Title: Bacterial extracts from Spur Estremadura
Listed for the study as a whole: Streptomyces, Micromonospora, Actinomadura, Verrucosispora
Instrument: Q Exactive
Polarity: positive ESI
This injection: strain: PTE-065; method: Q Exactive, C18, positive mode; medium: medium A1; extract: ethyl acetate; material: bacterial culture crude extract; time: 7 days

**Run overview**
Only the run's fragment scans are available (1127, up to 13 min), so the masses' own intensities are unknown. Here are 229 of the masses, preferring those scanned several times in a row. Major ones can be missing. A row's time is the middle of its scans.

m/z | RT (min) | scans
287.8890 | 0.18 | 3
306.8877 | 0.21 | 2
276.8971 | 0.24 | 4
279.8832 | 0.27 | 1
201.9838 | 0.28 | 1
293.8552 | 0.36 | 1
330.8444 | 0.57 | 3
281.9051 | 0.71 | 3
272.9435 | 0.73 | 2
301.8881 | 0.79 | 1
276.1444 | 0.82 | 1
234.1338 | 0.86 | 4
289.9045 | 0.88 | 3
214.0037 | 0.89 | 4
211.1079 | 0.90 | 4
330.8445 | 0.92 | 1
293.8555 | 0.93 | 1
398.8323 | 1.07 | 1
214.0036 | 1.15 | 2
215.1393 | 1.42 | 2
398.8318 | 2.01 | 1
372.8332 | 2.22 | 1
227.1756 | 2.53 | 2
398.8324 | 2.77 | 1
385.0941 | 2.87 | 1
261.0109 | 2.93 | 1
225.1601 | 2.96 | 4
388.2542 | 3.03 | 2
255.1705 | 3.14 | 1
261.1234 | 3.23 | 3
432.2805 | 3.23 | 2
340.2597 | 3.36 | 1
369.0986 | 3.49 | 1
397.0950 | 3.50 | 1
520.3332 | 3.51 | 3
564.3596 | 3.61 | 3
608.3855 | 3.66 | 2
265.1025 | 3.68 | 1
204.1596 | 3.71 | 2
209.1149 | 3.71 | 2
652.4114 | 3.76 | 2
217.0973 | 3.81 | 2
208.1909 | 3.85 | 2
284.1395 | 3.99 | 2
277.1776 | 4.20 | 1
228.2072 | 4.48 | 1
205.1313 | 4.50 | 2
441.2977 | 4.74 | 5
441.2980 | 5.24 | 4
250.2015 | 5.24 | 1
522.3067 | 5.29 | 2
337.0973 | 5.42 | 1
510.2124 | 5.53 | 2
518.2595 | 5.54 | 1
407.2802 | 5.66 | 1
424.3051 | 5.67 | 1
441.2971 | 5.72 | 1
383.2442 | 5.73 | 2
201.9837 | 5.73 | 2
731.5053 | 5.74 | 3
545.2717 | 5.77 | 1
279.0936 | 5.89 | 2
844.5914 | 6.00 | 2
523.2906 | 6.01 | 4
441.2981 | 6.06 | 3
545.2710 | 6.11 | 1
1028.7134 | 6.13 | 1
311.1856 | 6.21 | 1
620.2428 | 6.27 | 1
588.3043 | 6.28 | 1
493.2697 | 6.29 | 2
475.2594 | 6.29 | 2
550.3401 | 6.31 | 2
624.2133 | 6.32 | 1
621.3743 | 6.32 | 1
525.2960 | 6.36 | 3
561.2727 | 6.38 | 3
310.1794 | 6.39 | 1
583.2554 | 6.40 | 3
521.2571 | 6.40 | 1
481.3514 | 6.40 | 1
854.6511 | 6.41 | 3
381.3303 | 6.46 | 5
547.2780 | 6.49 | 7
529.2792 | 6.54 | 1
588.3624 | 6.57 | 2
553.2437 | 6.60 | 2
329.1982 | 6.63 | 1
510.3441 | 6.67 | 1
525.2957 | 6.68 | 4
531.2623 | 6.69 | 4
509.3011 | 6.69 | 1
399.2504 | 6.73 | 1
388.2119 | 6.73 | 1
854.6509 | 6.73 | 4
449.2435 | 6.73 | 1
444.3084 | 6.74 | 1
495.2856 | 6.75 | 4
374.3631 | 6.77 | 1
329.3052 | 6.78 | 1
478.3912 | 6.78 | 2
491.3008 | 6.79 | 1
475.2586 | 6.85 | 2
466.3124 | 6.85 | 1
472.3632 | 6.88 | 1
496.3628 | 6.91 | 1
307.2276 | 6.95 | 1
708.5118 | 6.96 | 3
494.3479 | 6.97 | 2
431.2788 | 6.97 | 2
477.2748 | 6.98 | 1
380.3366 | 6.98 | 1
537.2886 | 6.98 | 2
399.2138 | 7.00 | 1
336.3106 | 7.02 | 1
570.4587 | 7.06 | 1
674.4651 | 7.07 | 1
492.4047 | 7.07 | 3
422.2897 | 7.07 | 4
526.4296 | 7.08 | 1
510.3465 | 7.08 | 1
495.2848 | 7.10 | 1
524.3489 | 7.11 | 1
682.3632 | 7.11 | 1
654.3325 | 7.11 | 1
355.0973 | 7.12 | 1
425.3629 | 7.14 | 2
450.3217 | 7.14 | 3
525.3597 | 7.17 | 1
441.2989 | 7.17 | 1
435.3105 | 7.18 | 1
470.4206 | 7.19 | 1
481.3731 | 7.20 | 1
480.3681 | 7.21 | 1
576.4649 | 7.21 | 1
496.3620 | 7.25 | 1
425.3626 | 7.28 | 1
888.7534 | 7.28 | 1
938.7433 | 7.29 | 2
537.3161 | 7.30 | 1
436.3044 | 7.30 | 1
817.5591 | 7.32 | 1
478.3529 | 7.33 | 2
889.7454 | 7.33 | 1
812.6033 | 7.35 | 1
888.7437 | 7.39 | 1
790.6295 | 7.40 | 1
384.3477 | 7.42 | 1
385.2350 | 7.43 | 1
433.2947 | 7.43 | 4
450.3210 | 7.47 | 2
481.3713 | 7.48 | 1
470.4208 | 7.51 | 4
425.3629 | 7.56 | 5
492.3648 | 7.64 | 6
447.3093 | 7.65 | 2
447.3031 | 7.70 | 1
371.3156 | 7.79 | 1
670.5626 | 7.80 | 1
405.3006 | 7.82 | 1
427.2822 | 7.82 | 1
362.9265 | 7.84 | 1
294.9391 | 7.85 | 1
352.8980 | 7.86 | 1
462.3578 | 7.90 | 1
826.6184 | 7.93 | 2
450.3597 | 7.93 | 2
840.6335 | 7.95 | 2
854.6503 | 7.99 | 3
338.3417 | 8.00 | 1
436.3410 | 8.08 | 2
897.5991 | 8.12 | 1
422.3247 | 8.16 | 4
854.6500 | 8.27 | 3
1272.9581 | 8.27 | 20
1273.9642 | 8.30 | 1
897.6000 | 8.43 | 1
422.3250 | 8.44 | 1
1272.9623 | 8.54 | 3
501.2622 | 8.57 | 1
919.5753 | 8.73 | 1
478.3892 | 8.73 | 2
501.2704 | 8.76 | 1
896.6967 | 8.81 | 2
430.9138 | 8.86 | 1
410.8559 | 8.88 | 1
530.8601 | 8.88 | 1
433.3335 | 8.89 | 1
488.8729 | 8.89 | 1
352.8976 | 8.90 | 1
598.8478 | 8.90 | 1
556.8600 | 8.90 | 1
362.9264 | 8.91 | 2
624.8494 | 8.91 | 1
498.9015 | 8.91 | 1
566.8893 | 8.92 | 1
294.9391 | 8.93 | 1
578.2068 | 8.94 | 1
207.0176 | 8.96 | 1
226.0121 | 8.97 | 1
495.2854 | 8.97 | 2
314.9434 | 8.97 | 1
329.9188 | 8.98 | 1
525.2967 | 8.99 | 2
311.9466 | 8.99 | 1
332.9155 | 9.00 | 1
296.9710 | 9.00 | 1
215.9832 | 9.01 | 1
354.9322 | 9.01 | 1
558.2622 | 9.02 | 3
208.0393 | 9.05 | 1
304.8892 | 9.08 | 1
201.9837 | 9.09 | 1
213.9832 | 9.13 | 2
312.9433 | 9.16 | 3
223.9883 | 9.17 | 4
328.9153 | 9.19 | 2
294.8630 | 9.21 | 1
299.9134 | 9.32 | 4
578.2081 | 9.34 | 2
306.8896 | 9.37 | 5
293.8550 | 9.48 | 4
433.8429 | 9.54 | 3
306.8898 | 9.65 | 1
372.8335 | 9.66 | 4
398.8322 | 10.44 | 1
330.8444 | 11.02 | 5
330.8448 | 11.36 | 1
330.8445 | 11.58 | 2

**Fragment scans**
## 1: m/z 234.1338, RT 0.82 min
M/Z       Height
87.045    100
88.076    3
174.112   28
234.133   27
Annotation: Tentatively 2-[2-acetyloxyethyl(2-hydroxyethyl)amino]ethyl acetate, CC(=O)OCCN(CCO)CCOC(C)=O (C10H19NO5, [M+H]+). Likely class: Carboxylic acids and derivatives.
Ranked candidates for C10H19NO5 [M+H]+:
2-[2-acetyloxyethyl(2-hydroxyethyl)amino]ethyl acetate, CC(=O)OCCN(CCO)CCOC(C)=O (0.64)
not listed (0.36)
Peak formulas, by exact mass:
87.045: C4H7O2+ (C6H13NO3 lost)
174.112: C8H16NO3+ (C2H4O2 lost)
234.133: C10H20NO5+ precursor

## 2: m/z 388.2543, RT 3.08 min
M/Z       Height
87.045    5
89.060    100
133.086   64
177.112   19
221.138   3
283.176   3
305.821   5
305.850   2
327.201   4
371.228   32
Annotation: Octaethylene glycol, OCCOCCOCCOCCOCCOCCOCCOCCO; C16H34O9, [M+NH4]+. No standard was run. Likely class: Organooxygen compounds.
Ranked candidates for C16H34O9 [M+NH4]+:
Octaethylene glycol, OCCOCCOCCOCCOCCOCCOCCOCCO (0.91)
not listed (0.09)
Peak formulas, by exact mass:
87.045: C4H7O2+
89.060: C4H9O2+ (piece *CCOCCO)
133.086: C6H13O3+ (piece *CCOCCOCCO)
177.112: C8H17O4+ (piece *CCOCCOCCOCCO)
371.228: C16H35O9+ (NH3 lost)

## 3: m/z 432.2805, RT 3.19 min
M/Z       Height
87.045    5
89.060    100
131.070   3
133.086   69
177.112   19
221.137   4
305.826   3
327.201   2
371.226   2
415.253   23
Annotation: [M+NH4]+ of C18H38O10, probably Nonaethylene glycol, OCCOCCOCCOCCOCCOCCOCCOCCOCCO. Likely class: Organooxygen compounds.
Ranked candidates for C18H38O10 [M+NH4]+:
Nonaethylene glycol, OCCOCCOCCOCCOCCOCCOCCOCCOCCO (0.88)
not listed (0.12)
Peak formulas, by exact mass:
87.045: C4H7O2+
89.060: C4H9O2+ (piece *CCOCCO)
133.086: C6H13O3+ (piece *CCOCCOCCO)
177.112: C8H17O4+ (piece *CCOCCOCCOCCO)
415.253: C18H39O10+ (NH3 lost)

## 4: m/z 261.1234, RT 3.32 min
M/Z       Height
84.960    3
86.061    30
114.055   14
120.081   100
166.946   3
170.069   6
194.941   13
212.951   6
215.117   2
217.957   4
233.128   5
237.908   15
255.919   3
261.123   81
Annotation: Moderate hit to cyclo(Phe-4-Hyp), O=C1NC(Cc2ccccc2)C(=O)N2CC(O)CC12; C14H16N2O3 as [M+H]+. The formula is firmer than the structure. The isomer cyclo(-L-Phe-D-6-Hyp) (O=C1C(Cc2ccccc2)NC(=O)C2(O)CCCN12) fits about as well. (Carboxylic acids and derivatives).
Peak formulas, by exact mass:
114.055: C5H8NO2+ (C9H9NO lost)
120.081: C8H10N+ (C6H7NO3 lost)
215.117: C13H15N2O+ (CH2O2 lost)
233.128: C13H17N2O2+ (CO lost)
261.123: C14H17N2O3+ precursor

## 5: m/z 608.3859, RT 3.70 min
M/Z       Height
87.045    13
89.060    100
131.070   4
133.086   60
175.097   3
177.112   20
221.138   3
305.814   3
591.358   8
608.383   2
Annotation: Tentative: HO-PEG13-OH (C26H54O14, [M+NH4]+), OCCOCCOCCOCCOCCOCCOCCOCCOCCOCCOCCOCCOCCO, or a close isomer.
Peak formulas, by exact mass:
87.045: C4H7O2+
89.060: C4H9O2+
133.086: C6H13O3+
177.112: C8H17O4+
221.138: C10H21O5+
608.383: C26H58NO14+ precursor

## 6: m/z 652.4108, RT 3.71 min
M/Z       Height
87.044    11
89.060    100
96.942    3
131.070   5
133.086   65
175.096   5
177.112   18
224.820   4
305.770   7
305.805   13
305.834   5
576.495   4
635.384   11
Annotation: [M+NH4]+ of C28H58O15. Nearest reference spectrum HO-PEG14-OH, OCCOCCOCCOCCOCCOCCOCCOCCOCCOCCOCCOCCOCCOCCO; the fit is partial, so an isomer is as likely.
Peak formulas, by exact mass:
87.044: C4H7O2+
89.060: C4H9O2+
131.070: C6H11O3+
133.086: C6H13O3+
175.096: C8H15O4+
177.112: C8H17O4+

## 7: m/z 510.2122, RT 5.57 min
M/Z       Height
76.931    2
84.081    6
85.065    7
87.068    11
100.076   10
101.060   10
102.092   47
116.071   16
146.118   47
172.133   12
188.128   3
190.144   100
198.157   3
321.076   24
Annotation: [M+H]+ of C28H31NO8, probably Nenestatin A, CCC1(OC2CC(N(C)C)C(OC)C(C)O2)C=CC2=C3C(=O)c4c(O)ccc(O)c4C(=O)C3=CC2=C1O.
Ranked candidates for C28H31NO8 [M+H]+:
Nenestatin A, CCC1(OC2CC(N(C)C)C(OC)C(C)O2)C=CC2=C3C(=O)c4c(O)ccc(O)c4C(=O)C3=CC2=C1O (0.71)
not listed (0.29)
Peak formulas, by exact mass:
84.081: C5H10N+
85.065: C5H9O+
100.076: C5H10NO+
101.060: C5H9O2+
102.092: C5H12NO+
116.071: C5H10NO2+
146.118: C7H16NO2+
172.133: C9H18NO2+ (piece *C1CC(N(C)C)C(OC)C(C)O1)
190.144: C9H20NO3+ (piece *OC1CC(N(C)C)C(OC)C(C)O1)
321.076: C19H13O5+ (piece *C1(CC)C=CC2=C3C(=O)c4c(O)ccc(O)c4C(=O)C3=CC2=C1O)

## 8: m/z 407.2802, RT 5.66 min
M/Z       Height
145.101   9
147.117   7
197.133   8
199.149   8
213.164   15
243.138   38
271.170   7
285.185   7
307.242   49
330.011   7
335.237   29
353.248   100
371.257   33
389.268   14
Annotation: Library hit: 3-alpha-7-beta-12-keto; C24H38O5; [M+H]+; CC(CCC(=O)O)C1CCC2C3C(O)CC4CC(O)CCC4(C)C3CC(=O)C12C.
Peak formulas, by exact mass:
145.101: C11H13+
147.117: C11H15+
197.133: C15H17+
199.149: C15H19+
213.164: C16H21+ (C8H18O5 lost)
307.242: C23H31+
335.237: C24H31O+
353.248: C24H33O2+ (3 H2O lost)
371.257: C24H35O3+ (2 H2O lost)
389.268: C24H37O4+ (H2O lost)

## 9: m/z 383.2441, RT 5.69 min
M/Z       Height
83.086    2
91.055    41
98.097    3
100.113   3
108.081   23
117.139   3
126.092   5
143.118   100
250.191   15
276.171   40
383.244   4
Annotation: [M+H]+ of C22H30N4O2, probably 1-benzyl-3-[6-(benzylcarbamoylamino)hexyl]urea, O=C(NCCCCCCNC(=O)NCc1ccccc1)NCc1ccccc1. Likely class: Benzene and substituted derivatives.
Ranked candidates for C22H30N4O2 [M+H]+:
1-benzyl-3-[6-(benzylcarbamoylamino)hexyl]urea, O=C(NCCCCCCNC(=O)NCc1ccccc1)NCc1ccccc1 (0.74)
not listed (0.26)
Peak formulas, by exact mass:
91.055: C7H7+ benzyl/tropylium
108.081: C7H10N+ (piece *NCc1ccccc1)
126.092: C7H12NO+
143.118: C7H15N2O+
250.191: C14H24N3O+ (piece *NCCCCCCNC(=O)NCc1ccccc1)
276.171: C15H22N3O2+ (piece *C(=O)NCCCCCCNC(=O)NCc1ccccc1)
383.244: C22H31N4O2+ precursor

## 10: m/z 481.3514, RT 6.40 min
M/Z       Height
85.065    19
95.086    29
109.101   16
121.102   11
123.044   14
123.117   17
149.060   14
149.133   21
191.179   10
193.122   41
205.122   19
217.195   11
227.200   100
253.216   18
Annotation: [M+H]+ of C28H48O6; a weak lead is Baulamycin A, CCC(=O)C(C)CC(C)CC(C)CCC(O)CC(O)C(CC(C)C)C(O)c1cc(O)cc(O)c1 or something close to it. Likely class: Fatty Acyls.
Ranked candidates for C28H48O6 [M+H]+:
Baulamycin A, CCC(=O)C(C)CC(C)CC(C)CCC(O)CC(O)C(CC(C)C)C(O)c1cc(O)cc(O)c1 (0.40)
CCC(=O)C(C)CC(C)CC(C)CCC(O)CC(O)C(C(C)CC)C(O)c1cc(O)cc(O)c1 (0.08)
not listed (0.52)
Peak formulas, by exact mass:
85.065: C5H9O+
95.086: C7H11+
109.101: C8H13+
121.102: C9H13+
123.044: C7H7O2+
123.117: C9H15+
149.060: C9H9O2+
149.133: C11H17+
191.179: C14H23+
193.122: C12H17O2+
205.122: C13H17O2+
217.195: C16H25+
227.200: C14H27O2+
253.216: C16H29O2+

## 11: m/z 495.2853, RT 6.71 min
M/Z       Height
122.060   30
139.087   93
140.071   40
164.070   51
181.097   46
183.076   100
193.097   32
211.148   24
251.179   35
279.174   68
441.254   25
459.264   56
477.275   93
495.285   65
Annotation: C29H38N2O5, [M+H]+, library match (level 2). SMILES C1C=CC(=O)NCCCc2[nH]c(O)c(c2O)C(=O)CC=C2CC3C4CC(C)C(CC)C4C4OC4C3C12.
Peak formulas, by exact mass:
122.060: C7H8NO+
139.087: C7H11N2O+
140.071: C7H10NO2+
164.070: C9H10NO2+
181.097: C9H13N2O2+
183.076: C8H11N2O3+
193.097: C10H13N2O2+
211.148: C16H19+
251.179: C19H23+
279.174: C20H23O+
441.254: C29H33N2O2+ (3 H2O lost)
459.264: C29H35N2O3+ (2 H2O lost)
477.275: C29H37N2O4+ (H2O lost)
495.285: C29H39N2O5+ precursor

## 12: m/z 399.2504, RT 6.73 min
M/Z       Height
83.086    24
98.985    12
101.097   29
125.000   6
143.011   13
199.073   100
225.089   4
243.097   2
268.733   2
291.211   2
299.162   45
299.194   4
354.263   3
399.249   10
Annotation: Neutral formula C18H39O7P ([M+H]+); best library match Tri(butoxyethyl)phosphate, SMILES O(CCOCCCC)P(=O)(OCCOCCCC)OCCOCCCC. Compound class: Organic acids and derivatives > Organic phosphoric acids and derivatives.
Peak formulas, by exact mass:
83.086: C6H11+
98.985: H4O4P+
101.097: C6H13O+ (piece *CCOCCCC)
125.000: C2H6O4P+
143.011: C2H8O5P+
199.073: C6H16O5P+
225.089: C8H18O5P+ (C10H22O2 lost)
299.162: C12H28O6P+ (piece *OP(=O)(OCCOCCCC)OCCOCCCC)
399.249: C18H40O7P+ precursor

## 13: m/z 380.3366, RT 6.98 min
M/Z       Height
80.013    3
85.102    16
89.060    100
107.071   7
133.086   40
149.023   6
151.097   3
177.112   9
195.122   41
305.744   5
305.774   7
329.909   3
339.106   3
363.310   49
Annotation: [M+NH4]+ of C20H42O5; probably 3,6,9,12-Tetraoxatetracosan-1-ol, CCCCCCCCCCCCOCCOCCOCCOCCO or a near isomer. Likely class: Organooxygen compounds.
Peak formulas, by exact mass:
85.102: C6H13+
107.071: C4H11O3+
195.122: C8H19O5+ (C12H27N lost)
363.310: C20H43O5+ (NH3 lost)

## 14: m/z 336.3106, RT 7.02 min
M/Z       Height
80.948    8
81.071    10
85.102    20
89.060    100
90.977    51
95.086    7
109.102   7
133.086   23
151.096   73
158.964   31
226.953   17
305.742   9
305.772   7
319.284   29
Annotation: [M+NH4]+ of C18H38O4; a weak lead is Triethylene Glycol Monododecyl Ether, CCCCCCCCCCCCOCCOCCOCCO or something close to it. Likely class: Organooxygen compounds.
Peak formulas, by exact mass:
81.071: C6H9+
85.102: C6H13+
95.086: C7H11+
109.102: C8H13+
151.096: C6H15O4+ (C12H27N lost)
319.284: C18H39O4+ (NH3 lost)

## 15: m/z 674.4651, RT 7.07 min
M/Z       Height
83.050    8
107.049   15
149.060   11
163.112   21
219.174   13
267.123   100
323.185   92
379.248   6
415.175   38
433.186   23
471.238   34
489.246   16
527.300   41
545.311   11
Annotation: [M+NH4]+ of C39H60O8, probably CC(C)(C)c1cc(CCC(=O)OCC(CO)(CO)COC(=O)CCc2cc(C(C)(C)C)c(O)c(C(C)(C)C)c2)cc(C(C)(C)C)c1O. Likely class: Benzene and substituted derivatives.
Ranked candidates for C39H60O8 [M+NH4]+:
CC(C)(C)c1cc(CCC(=O)OCC(CO)(CO)COC(=O)CCc2cc(C(C)(C)C)c(O)c(C(C)(C)C)c2)cc(C(C)(C)C)c1O (0.77)
not listed (0.23)
Peak formulas, by exact mass:
83.050: C5H7O+
107.049: C7H7O+ hydroxybenzyl
149.060: C9H9O2+
163.112: C11H15O+
219.174: C15H23O+ (piece *Cc1cc(C(C)(C)C)c(O)c(C(C)(C)C)c1)
267.123: C14H19O5+
323.185: C18H27O5+
379.248: C22H35O5+
433.186: C23H29O8+
545.311: C31H45O8+ (C8H19N lost)

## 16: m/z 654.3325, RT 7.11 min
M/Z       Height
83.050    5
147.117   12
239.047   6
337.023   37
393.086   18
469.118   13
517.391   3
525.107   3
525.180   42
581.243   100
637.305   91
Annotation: Tentatively CC(C)(C)c1ccc(OP2(=O)OCC3(CO2)COP(=O)(Oc2ccc(C(C)(C)C)cc2C(C)(C)C)OC3)c(C(C)(C)C)c1 (C33H50O8P2, [M+NH4]+). Likely class: Organic phosphoric acids and derivatives.
Ranked candidates for C33H50O8P2 [M+NH4]+:
CC(C)(C)c1ccc(OP2(=O)OCC3(CO2)COP(=O)(Oc2ccc(C(C)(C)C)cc2C(C)(C)C)OC3)c(C(C)(C)C)c1 (0.66)
not listed (0.34)
Peak formulas, by exact mass:
83.050: C5H7O+
147.117: C11H15+
239.047: C11H12O4P+
337.023: C11H15O8P2+
393.086: C15H23O8P2+
469.118: C21H27O8P2+ (C12H27N lost)
525.180: C25H35O8P2+ (C8H19N lost)
581.243: C29H43O8P2+ (C4H11N lost)
637.305: C33H51O8P2+ (NH3 lost)

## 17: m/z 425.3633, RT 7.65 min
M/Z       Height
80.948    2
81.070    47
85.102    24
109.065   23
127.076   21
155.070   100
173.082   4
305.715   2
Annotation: [M+H]+ of C26H48O4, probably DINCH, CC(C)CCCCCCOC(=O)C1CCCCC1C(=O)OCCCCCCC(C)C. Likely class: Fatty Acyls.
Ranked candidates for C26H48O4 [M+H]+:
DINCH, CC(C)CCCCCCOC(=O)C1CCCCC1C(=O)OCCCCCCC(C)C (0.82)
dinonyl cyclohexane-1,2-dicarboxylate, CCCCCCCCCOC(=O)C1CCCCC1C(=O)OCCCCCCCCC (0.04)
not listed (0.14)
Peak formulas, by exact mass:
81.070: C6H9+
85.102: C6H13+ (piece *CCCC(C)C)
109.065: C7H9O+
127.076: C7H11O2+
155.070: C8H11O3+

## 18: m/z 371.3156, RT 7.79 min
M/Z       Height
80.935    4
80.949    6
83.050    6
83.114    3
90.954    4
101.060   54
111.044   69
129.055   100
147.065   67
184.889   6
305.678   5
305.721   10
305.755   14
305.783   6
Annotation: Tentatively Di(2-ethylhexyl) adipate, CCCCC(CC)COC(=O)CCCCC(=O)OCC(CC)CCCC (C22H42O4, [M+H]+). Likely class: Fatty Acyls.
Ranked candidates for C22H42O4 [M+H]+:
Di(2-ethylhexyl) adipate, CCCCC(CC)COC(=O)CCCCC(=O)OCC(CC)CCCC (0.51)
bis(2,2,4-trimethylpentyl) hexanedioate, CC(C)CC(C)(C)COC(=O)CCCCC(=O)OCC(C)(C)CC(C)C (0.05)
Dioctyl adipate, CCCCCCCCOC(=O)CCCCC(=O)OCCCCCCCC (0.04)
not listed (0.40)
Peak formulas, by exact mass:
83.050: C5H7O+
101.060: C5H9O2+
111.044: C6H7O2+
129.055: C6H9O3+
147.065: C6H11O4+

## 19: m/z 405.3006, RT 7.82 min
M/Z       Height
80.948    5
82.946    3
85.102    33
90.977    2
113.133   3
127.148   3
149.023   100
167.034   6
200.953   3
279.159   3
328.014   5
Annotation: [M+H]+ of C25H40O4; a weak lead is 2-O-(6-methylheptyl) 1-O-nonyl benzene-1,2-dicarboxylate, CCCCCCCCCOC(=O)c1ccccc1C(=O)OCCCCCC(C)C or something close to it.
Peak formulas, by exact mass:
85.102: C6H13+
149.023: C8H5O3+
167.034: C8H7O4+

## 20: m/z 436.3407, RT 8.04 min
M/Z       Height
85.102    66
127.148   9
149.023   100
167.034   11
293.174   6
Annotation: [M+NH4]+ of C26H42O4; probably Diisononyl phthalate, CC(C)CCCCCCOC(=O)c1ccccc1C(=O)OCCCCCCC(C)C or a near isomer. Likely class: Benzene and substituted derivatives.
Peak formulas, by exact mass:
85.102: C6H13+
127.148: C9H19+
149.023: C8H5O3+
167.034: C8H7O4+
293.174: C17H25O4+ (C9H21N lost)

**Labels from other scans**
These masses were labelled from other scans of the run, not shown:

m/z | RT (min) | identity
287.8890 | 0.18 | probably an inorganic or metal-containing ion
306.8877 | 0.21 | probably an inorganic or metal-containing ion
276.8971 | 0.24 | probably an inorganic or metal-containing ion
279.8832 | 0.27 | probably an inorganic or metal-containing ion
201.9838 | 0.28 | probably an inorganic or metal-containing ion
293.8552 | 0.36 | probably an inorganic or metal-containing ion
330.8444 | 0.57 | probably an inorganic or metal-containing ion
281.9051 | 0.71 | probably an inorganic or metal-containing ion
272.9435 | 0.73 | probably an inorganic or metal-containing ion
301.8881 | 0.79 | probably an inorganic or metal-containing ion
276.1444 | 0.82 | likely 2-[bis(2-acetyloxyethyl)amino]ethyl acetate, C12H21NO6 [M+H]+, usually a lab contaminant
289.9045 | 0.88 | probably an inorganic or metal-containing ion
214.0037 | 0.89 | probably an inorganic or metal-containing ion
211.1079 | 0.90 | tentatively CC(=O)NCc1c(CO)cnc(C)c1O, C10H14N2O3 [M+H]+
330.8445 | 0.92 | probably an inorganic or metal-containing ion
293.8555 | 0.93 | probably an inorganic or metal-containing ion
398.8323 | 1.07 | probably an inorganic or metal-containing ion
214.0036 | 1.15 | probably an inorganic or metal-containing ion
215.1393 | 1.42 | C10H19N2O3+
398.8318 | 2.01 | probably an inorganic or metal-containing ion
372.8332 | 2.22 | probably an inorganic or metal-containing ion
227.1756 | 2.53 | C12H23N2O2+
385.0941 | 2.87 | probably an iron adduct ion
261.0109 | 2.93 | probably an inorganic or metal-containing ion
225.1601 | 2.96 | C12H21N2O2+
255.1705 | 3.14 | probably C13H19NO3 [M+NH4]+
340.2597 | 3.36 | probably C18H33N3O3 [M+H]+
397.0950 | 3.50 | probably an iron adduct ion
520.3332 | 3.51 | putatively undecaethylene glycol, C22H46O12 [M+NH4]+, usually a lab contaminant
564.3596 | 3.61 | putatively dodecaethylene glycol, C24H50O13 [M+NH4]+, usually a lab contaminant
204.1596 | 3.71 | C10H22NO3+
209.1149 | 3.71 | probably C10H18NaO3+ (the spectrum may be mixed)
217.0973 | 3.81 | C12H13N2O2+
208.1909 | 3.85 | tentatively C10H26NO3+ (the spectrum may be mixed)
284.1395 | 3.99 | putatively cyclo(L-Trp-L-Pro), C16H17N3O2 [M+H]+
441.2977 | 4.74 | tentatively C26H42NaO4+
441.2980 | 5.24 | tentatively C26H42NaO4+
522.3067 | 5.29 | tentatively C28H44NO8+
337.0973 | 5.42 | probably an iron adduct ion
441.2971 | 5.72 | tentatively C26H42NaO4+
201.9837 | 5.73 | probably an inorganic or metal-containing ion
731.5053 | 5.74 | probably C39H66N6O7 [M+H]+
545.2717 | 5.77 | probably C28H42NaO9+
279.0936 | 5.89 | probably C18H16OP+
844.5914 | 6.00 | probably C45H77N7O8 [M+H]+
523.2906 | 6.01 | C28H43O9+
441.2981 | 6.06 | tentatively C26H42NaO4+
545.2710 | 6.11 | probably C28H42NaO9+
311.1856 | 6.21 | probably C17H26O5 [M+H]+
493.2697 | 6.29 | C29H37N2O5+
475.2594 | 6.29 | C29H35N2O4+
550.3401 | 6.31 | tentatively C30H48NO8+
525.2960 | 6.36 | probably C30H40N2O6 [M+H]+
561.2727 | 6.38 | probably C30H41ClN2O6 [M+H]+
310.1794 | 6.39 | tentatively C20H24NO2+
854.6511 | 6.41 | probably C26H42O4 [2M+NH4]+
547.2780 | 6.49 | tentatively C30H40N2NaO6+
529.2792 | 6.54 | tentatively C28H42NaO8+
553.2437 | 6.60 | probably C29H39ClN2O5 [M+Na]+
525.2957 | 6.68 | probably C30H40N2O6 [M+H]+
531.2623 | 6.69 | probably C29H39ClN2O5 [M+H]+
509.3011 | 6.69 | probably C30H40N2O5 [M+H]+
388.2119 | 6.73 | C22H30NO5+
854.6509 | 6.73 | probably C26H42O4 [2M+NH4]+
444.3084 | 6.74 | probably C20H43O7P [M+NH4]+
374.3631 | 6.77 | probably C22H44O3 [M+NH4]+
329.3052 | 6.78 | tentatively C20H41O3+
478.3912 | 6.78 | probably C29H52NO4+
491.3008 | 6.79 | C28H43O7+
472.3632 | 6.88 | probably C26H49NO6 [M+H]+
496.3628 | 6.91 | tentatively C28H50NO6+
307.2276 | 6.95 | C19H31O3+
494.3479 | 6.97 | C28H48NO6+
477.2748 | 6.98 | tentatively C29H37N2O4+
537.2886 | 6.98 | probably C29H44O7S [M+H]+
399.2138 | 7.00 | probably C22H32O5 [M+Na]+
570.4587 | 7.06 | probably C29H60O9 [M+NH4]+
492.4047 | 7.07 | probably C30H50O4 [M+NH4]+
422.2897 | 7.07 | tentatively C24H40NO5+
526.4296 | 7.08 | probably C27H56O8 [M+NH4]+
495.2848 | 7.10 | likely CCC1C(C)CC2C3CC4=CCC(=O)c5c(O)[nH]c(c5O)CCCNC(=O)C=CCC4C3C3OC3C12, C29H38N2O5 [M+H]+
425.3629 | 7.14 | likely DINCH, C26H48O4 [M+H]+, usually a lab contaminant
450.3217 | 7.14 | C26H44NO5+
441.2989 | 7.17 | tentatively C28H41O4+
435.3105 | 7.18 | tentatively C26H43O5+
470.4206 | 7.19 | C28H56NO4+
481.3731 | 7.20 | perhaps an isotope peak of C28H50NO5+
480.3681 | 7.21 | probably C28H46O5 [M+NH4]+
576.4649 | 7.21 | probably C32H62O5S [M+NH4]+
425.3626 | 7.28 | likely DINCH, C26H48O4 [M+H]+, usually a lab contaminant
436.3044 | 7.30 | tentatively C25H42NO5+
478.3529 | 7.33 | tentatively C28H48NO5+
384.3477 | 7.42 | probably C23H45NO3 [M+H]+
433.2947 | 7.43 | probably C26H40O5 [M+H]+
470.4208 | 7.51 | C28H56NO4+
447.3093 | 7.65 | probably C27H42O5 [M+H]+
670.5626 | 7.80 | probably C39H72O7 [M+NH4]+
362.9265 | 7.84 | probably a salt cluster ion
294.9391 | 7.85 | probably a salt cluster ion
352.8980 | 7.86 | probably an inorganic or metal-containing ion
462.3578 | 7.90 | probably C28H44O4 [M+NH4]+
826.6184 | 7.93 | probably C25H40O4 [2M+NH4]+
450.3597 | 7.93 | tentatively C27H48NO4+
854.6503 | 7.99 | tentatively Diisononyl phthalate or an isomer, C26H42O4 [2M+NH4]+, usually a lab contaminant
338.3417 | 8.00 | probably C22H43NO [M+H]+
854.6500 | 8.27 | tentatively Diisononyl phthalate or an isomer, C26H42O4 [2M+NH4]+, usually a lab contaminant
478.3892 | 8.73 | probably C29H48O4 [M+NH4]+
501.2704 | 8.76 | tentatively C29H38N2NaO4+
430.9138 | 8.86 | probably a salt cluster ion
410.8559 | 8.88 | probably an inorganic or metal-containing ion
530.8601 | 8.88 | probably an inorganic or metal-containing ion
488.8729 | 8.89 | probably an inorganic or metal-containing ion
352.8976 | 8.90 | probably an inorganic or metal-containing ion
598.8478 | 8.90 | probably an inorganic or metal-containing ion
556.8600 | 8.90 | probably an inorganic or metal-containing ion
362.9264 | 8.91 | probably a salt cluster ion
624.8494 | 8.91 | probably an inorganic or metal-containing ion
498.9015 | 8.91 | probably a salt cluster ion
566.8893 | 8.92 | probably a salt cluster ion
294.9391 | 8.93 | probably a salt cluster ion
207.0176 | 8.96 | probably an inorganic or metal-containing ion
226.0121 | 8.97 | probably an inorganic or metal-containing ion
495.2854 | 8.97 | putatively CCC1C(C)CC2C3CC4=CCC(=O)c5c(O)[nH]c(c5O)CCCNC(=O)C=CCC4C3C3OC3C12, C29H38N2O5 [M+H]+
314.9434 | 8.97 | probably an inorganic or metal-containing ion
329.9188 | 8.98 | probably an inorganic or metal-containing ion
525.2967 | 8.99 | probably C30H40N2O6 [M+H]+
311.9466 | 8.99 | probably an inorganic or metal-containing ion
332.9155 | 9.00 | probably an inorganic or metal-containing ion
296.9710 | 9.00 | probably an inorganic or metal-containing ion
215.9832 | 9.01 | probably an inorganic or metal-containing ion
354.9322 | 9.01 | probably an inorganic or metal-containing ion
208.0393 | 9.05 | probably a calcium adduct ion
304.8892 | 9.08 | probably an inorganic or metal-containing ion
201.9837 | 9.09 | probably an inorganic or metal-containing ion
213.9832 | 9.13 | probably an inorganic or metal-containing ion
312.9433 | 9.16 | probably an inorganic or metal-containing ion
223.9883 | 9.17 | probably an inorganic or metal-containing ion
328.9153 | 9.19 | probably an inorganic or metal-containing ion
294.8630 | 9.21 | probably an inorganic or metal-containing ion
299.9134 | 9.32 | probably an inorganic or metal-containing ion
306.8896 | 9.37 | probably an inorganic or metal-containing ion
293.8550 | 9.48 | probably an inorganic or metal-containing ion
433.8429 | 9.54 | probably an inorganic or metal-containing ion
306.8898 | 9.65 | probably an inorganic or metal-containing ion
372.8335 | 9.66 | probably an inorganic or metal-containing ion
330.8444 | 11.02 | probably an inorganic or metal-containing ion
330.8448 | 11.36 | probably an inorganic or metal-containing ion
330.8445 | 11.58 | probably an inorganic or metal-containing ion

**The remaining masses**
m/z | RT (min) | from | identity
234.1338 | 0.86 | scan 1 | tentatively 2-[2-acetyloxyethyl(2-hydroxyethyl)amino]ethyl acetate, C10H19NO5 [M+H]+
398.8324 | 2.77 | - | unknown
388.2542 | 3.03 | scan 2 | Octaethylene glycol, C16H34O9 [M+NH4]+, usually a lab contaminant
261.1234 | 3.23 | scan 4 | tentatively cyclo(Phe-4-Hyp) or an isomer, C14H16N2O3 [M+H]+
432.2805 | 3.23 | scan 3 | likely Nonaethylene glycol, C18H38O10 [M+NH4]+, usually a lab contaminant
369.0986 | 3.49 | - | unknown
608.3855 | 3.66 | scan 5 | tentatively HO-PEG13-OH or an isomer, C26H54O14 [M+NH4]+, usually a lab contaminant
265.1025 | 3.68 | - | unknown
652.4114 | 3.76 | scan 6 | tentatively HO-PEG14-OH or an isomer, C28H58O15 [M+NH4]+, usually a lab contaminant
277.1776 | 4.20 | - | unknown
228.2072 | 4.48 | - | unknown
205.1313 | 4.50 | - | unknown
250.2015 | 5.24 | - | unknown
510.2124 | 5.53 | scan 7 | likely Nenestatin A, C28H31NO8 [M+H]+
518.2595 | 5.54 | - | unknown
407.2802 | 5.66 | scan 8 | putatively 3-alpha-7-beta-12-keto, C24H38O5 [M+H]+
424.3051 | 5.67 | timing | probably [M+NH4]+ of the molecule that gives 407.2802 (putatively 3-alpha-7-beta-12-keto)
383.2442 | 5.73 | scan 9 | likely 1-benzyl-3-[6-(benzylcarbamoylamino)hexyl]urea, C22H30N4O2 [M+H]+, usually a lab contaminant
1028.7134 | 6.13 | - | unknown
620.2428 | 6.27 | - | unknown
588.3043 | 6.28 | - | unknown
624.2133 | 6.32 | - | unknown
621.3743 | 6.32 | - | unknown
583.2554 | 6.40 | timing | probably [M+Na]+ of the molecule that gives 561.2727 (C30H41ClN2O6)
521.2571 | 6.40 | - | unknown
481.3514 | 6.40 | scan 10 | tentatively Baulamycin A or an isomer, C28H48O6 [M+H]+
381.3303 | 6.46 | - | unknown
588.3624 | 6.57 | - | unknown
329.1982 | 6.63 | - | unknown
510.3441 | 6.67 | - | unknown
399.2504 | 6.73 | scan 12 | putatively Tri(butoxyethyl)phosphate, C18H39O7P [M+H]+, usually a lab contaminant
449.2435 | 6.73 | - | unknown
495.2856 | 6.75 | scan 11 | putatively CCC1C(C)CC2C3CC4=CCC(=O)c5c(O)[nH]c(c5O)CCCNC(=O)C=CCC4C3C3OC3C12, C29H38N2O5 [M+H]+
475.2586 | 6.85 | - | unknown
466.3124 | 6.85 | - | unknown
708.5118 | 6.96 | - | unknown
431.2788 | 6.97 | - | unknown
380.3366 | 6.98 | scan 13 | likely 3,6,9,12-Tetraoxatetracosan-1-ol or an isomer, C20H42O5 [M+NH4]+, usually a lab contaminant
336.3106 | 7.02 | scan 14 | tentatively Triethylene Glycol Monododecyl Ether or an isomer, C18H38O4 [M+NH4]+, usually a lab contaminant
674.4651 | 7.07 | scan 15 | likely CC(C)(C)c1cc(CCC(=O)OCC(CO)(CO)COC(=O)CCc2cc(C(C)(C)C)c(O)c(C(C)(C)C)c2)cc(C(C)(C)C)c1O, C39H60O8 [M+NH4]+, usually a lab contaminant
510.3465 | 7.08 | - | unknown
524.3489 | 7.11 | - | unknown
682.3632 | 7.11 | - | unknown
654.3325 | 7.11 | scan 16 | tentatively CC(C)(C)c1ccc(OP2(=O)OCC3(CO2)COP(=O)(Oc2ccc(C(C)(C)C)cc2C(C)(C)C)OC3)c(C(C)(C)C)c1, C33H50O8P2 [M+NH4]+, usually a lab contaminant
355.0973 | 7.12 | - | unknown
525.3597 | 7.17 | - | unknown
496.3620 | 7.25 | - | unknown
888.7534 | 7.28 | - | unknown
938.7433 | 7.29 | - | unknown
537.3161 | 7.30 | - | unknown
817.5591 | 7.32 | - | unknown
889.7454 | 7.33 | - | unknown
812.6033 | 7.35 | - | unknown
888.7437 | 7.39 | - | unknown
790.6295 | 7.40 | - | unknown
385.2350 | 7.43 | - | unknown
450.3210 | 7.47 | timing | probably [M+NH4]+ of the molecule that gives 433.2947 (C26H40O5)
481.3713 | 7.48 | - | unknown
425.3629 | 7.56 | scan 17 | likely DINCH, C26H48O4 [M+H]+, usually a lab contaminant
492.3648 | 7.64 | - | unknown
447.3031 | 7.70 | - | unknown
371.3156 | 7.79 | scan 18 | tentatively Di(2-ethylhexyl) adipate, C22H42O4 [M+H]+, usually a lab contaminant
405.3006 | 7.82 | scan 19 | tentatively 2-O-(6-methylheptyl) 1-O-nonyl benzene-1,2-dicarboxylate or an isomer, C25H40O4 [M+H]+, usually a lab contaminant
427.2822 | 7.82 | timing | probably [M+Na]+ of the molecule that gives 405.3006 (C25H40O4), usually a lab contaminant
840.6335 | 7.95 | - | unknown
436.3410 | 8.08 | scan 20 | likely Diisononyl phthalate or an isomer, C26H42O4 [M+NH4]+, usually a lab contaminant
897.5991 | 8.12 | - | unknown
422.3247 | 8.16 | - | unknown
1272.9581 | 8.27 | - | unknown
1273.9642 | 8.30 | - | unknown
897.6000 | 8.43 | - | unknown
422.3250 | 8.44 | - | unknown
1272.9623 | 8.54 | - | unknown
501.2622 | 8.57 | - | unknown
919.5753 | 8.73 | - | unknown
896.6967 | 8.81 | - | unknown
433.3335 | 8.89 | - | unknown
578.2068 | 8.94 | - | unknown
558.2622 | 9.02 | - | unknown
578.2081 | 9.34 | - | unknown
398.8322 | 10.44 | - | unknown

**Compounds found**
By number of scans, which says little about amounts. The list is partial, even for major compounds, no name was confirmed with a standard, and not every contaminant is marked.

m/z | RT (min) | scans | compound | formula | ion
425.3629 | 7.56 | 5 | likely DINCH, usually a lab contaminant | C26H48O4 | [M+H]+
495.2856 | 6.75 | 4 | putatively CCC1C(C)CC2C3CC4=CCC(=O)c5c(O)[nH]c(c5O)CCCNC(=O)C=CCC4C3C3OC3C12 | C29H38N2O5 | [M+H]+
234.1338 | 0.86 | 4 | tentatively 2-[2-acetyloxyethyl(2-hydroxyethyl)amino]ethyl acetate | C10H19NO5 | [M+H]+
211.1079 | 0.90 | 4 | tentatively CC(=O)NCc1c(CO)cnc(C)c1O | C10H14N2O3 | [M+H]+
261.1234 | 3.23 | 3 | tentatively cyclo(Phe-4-Hyp) or an isomer | C14H16N2O3 | [M+H]+
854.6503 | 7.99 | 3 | tentatively Diisononyl phthalate or an isomer, usually a lab contaminant | C26H42O4 | [2M+NH4]+
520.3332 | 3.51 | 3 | putatively undecaethylene glycol, usually a lab contaminant | C22H46O12 | [M+NH4]+
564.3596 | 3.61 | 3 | putatively dodecaethylene glycol, usually a lab contaminant | C24H50O13 | [M+NH4]+
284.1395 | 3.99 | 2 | putatively cyclo(L-Trp-L-Pro) | C16H17N3O2 | [M+H]+
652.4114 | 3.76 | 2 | tentatively HO-PEG14-OH or an isomer, usually a lab contaminant | C28H58O15 | [M+NH4]+
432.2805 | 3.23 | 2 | likely Nonaethylene glycol, usually a lab contaminant | C18H38O10 | [M+NH4]+
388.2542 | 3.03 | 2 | Octaethylene glycol, usually a lab contaminant | C16H34O9 | [M+NH4]+
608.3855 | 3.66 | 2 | tentatively HO-PEG13-OH or an isomer, usually a lab contaminant | C26H54O14 | [M+NH4]+
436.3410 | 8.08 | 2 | likely Diisononyl phthalate or an isomer, usually a lab contaminant | C26H42O4 | [M+NH4]+
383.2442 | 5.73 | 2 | likely 1-benzyl-3-[6-(benzylcarbamoylamino)hexyl]urea, usually a lab contaminant | C22H30N4O2 | [M+H]+
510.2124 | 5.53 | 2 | likely Nenestatin A | C28H31NO8 | [M+H]+
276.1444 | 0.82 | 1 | likely 2-[bis(2-acetyloxyethyl)amino]ethyl acetate, usually a lab contaminant | C12H21NO6 | [M+H]+
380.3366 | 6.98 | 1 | likely 3,6,9,12-Tetraoxatetracosan-1-ol or an isomer, usually a lab contaminant | C20H42O5 | [M+NH4]+
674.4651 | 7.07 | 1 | likely CC(C)(C)c1cc(CCC(=O)OCC(CO)(CO)COC(=O)CCc2cc(C(C)(C)C)c(O)c(C(C)(C)C)c2)cc(C(C)(C)C)c1O, usually a lab contaminant | C39H60O8 | [M+NH4]+
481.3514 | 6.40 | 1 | tentatively Baulamycin A or an isomer | C28H48O6 | [M+H]+
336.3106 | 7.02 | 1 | tentatively Triethylene Glycol Monododecyl Ether or an isomer, usually a lab contaminant | C18H38O4 | [M+NH4]+
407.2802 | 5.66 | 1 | putatively 3-alpha-7-beta-12-keto | C24H38O5 | [M+H]+
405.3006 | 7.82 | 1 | tentatively 2-O-(6-methylheptyl) 1-O-nonyl benzene-1,2-dicarboxylate or an isomer, usually a lab contaminant | C25H40O4 | [M+H]+
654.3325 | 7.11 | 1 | tentatively CC(C)(C)c1ccc(OP2(=O)OCC3(CO2)COP(=O)(Oc2ccc(C(C)(C)C)cc2C(C)(C)C)OC3)c(C(C)(C)C)c1, usually a lab contaminant | C33H50O8P2 | [M+NH4]+
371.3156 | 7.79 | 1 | tentatively Di(2-ethylhexyl) adipate, usually a lab contaminant | C22H42O4 | [M+H]+
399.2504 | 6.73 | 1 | putatively Tri(butoxyethyl)phosphate, usually a lab contaminant | C18H39O7P | [M+H]+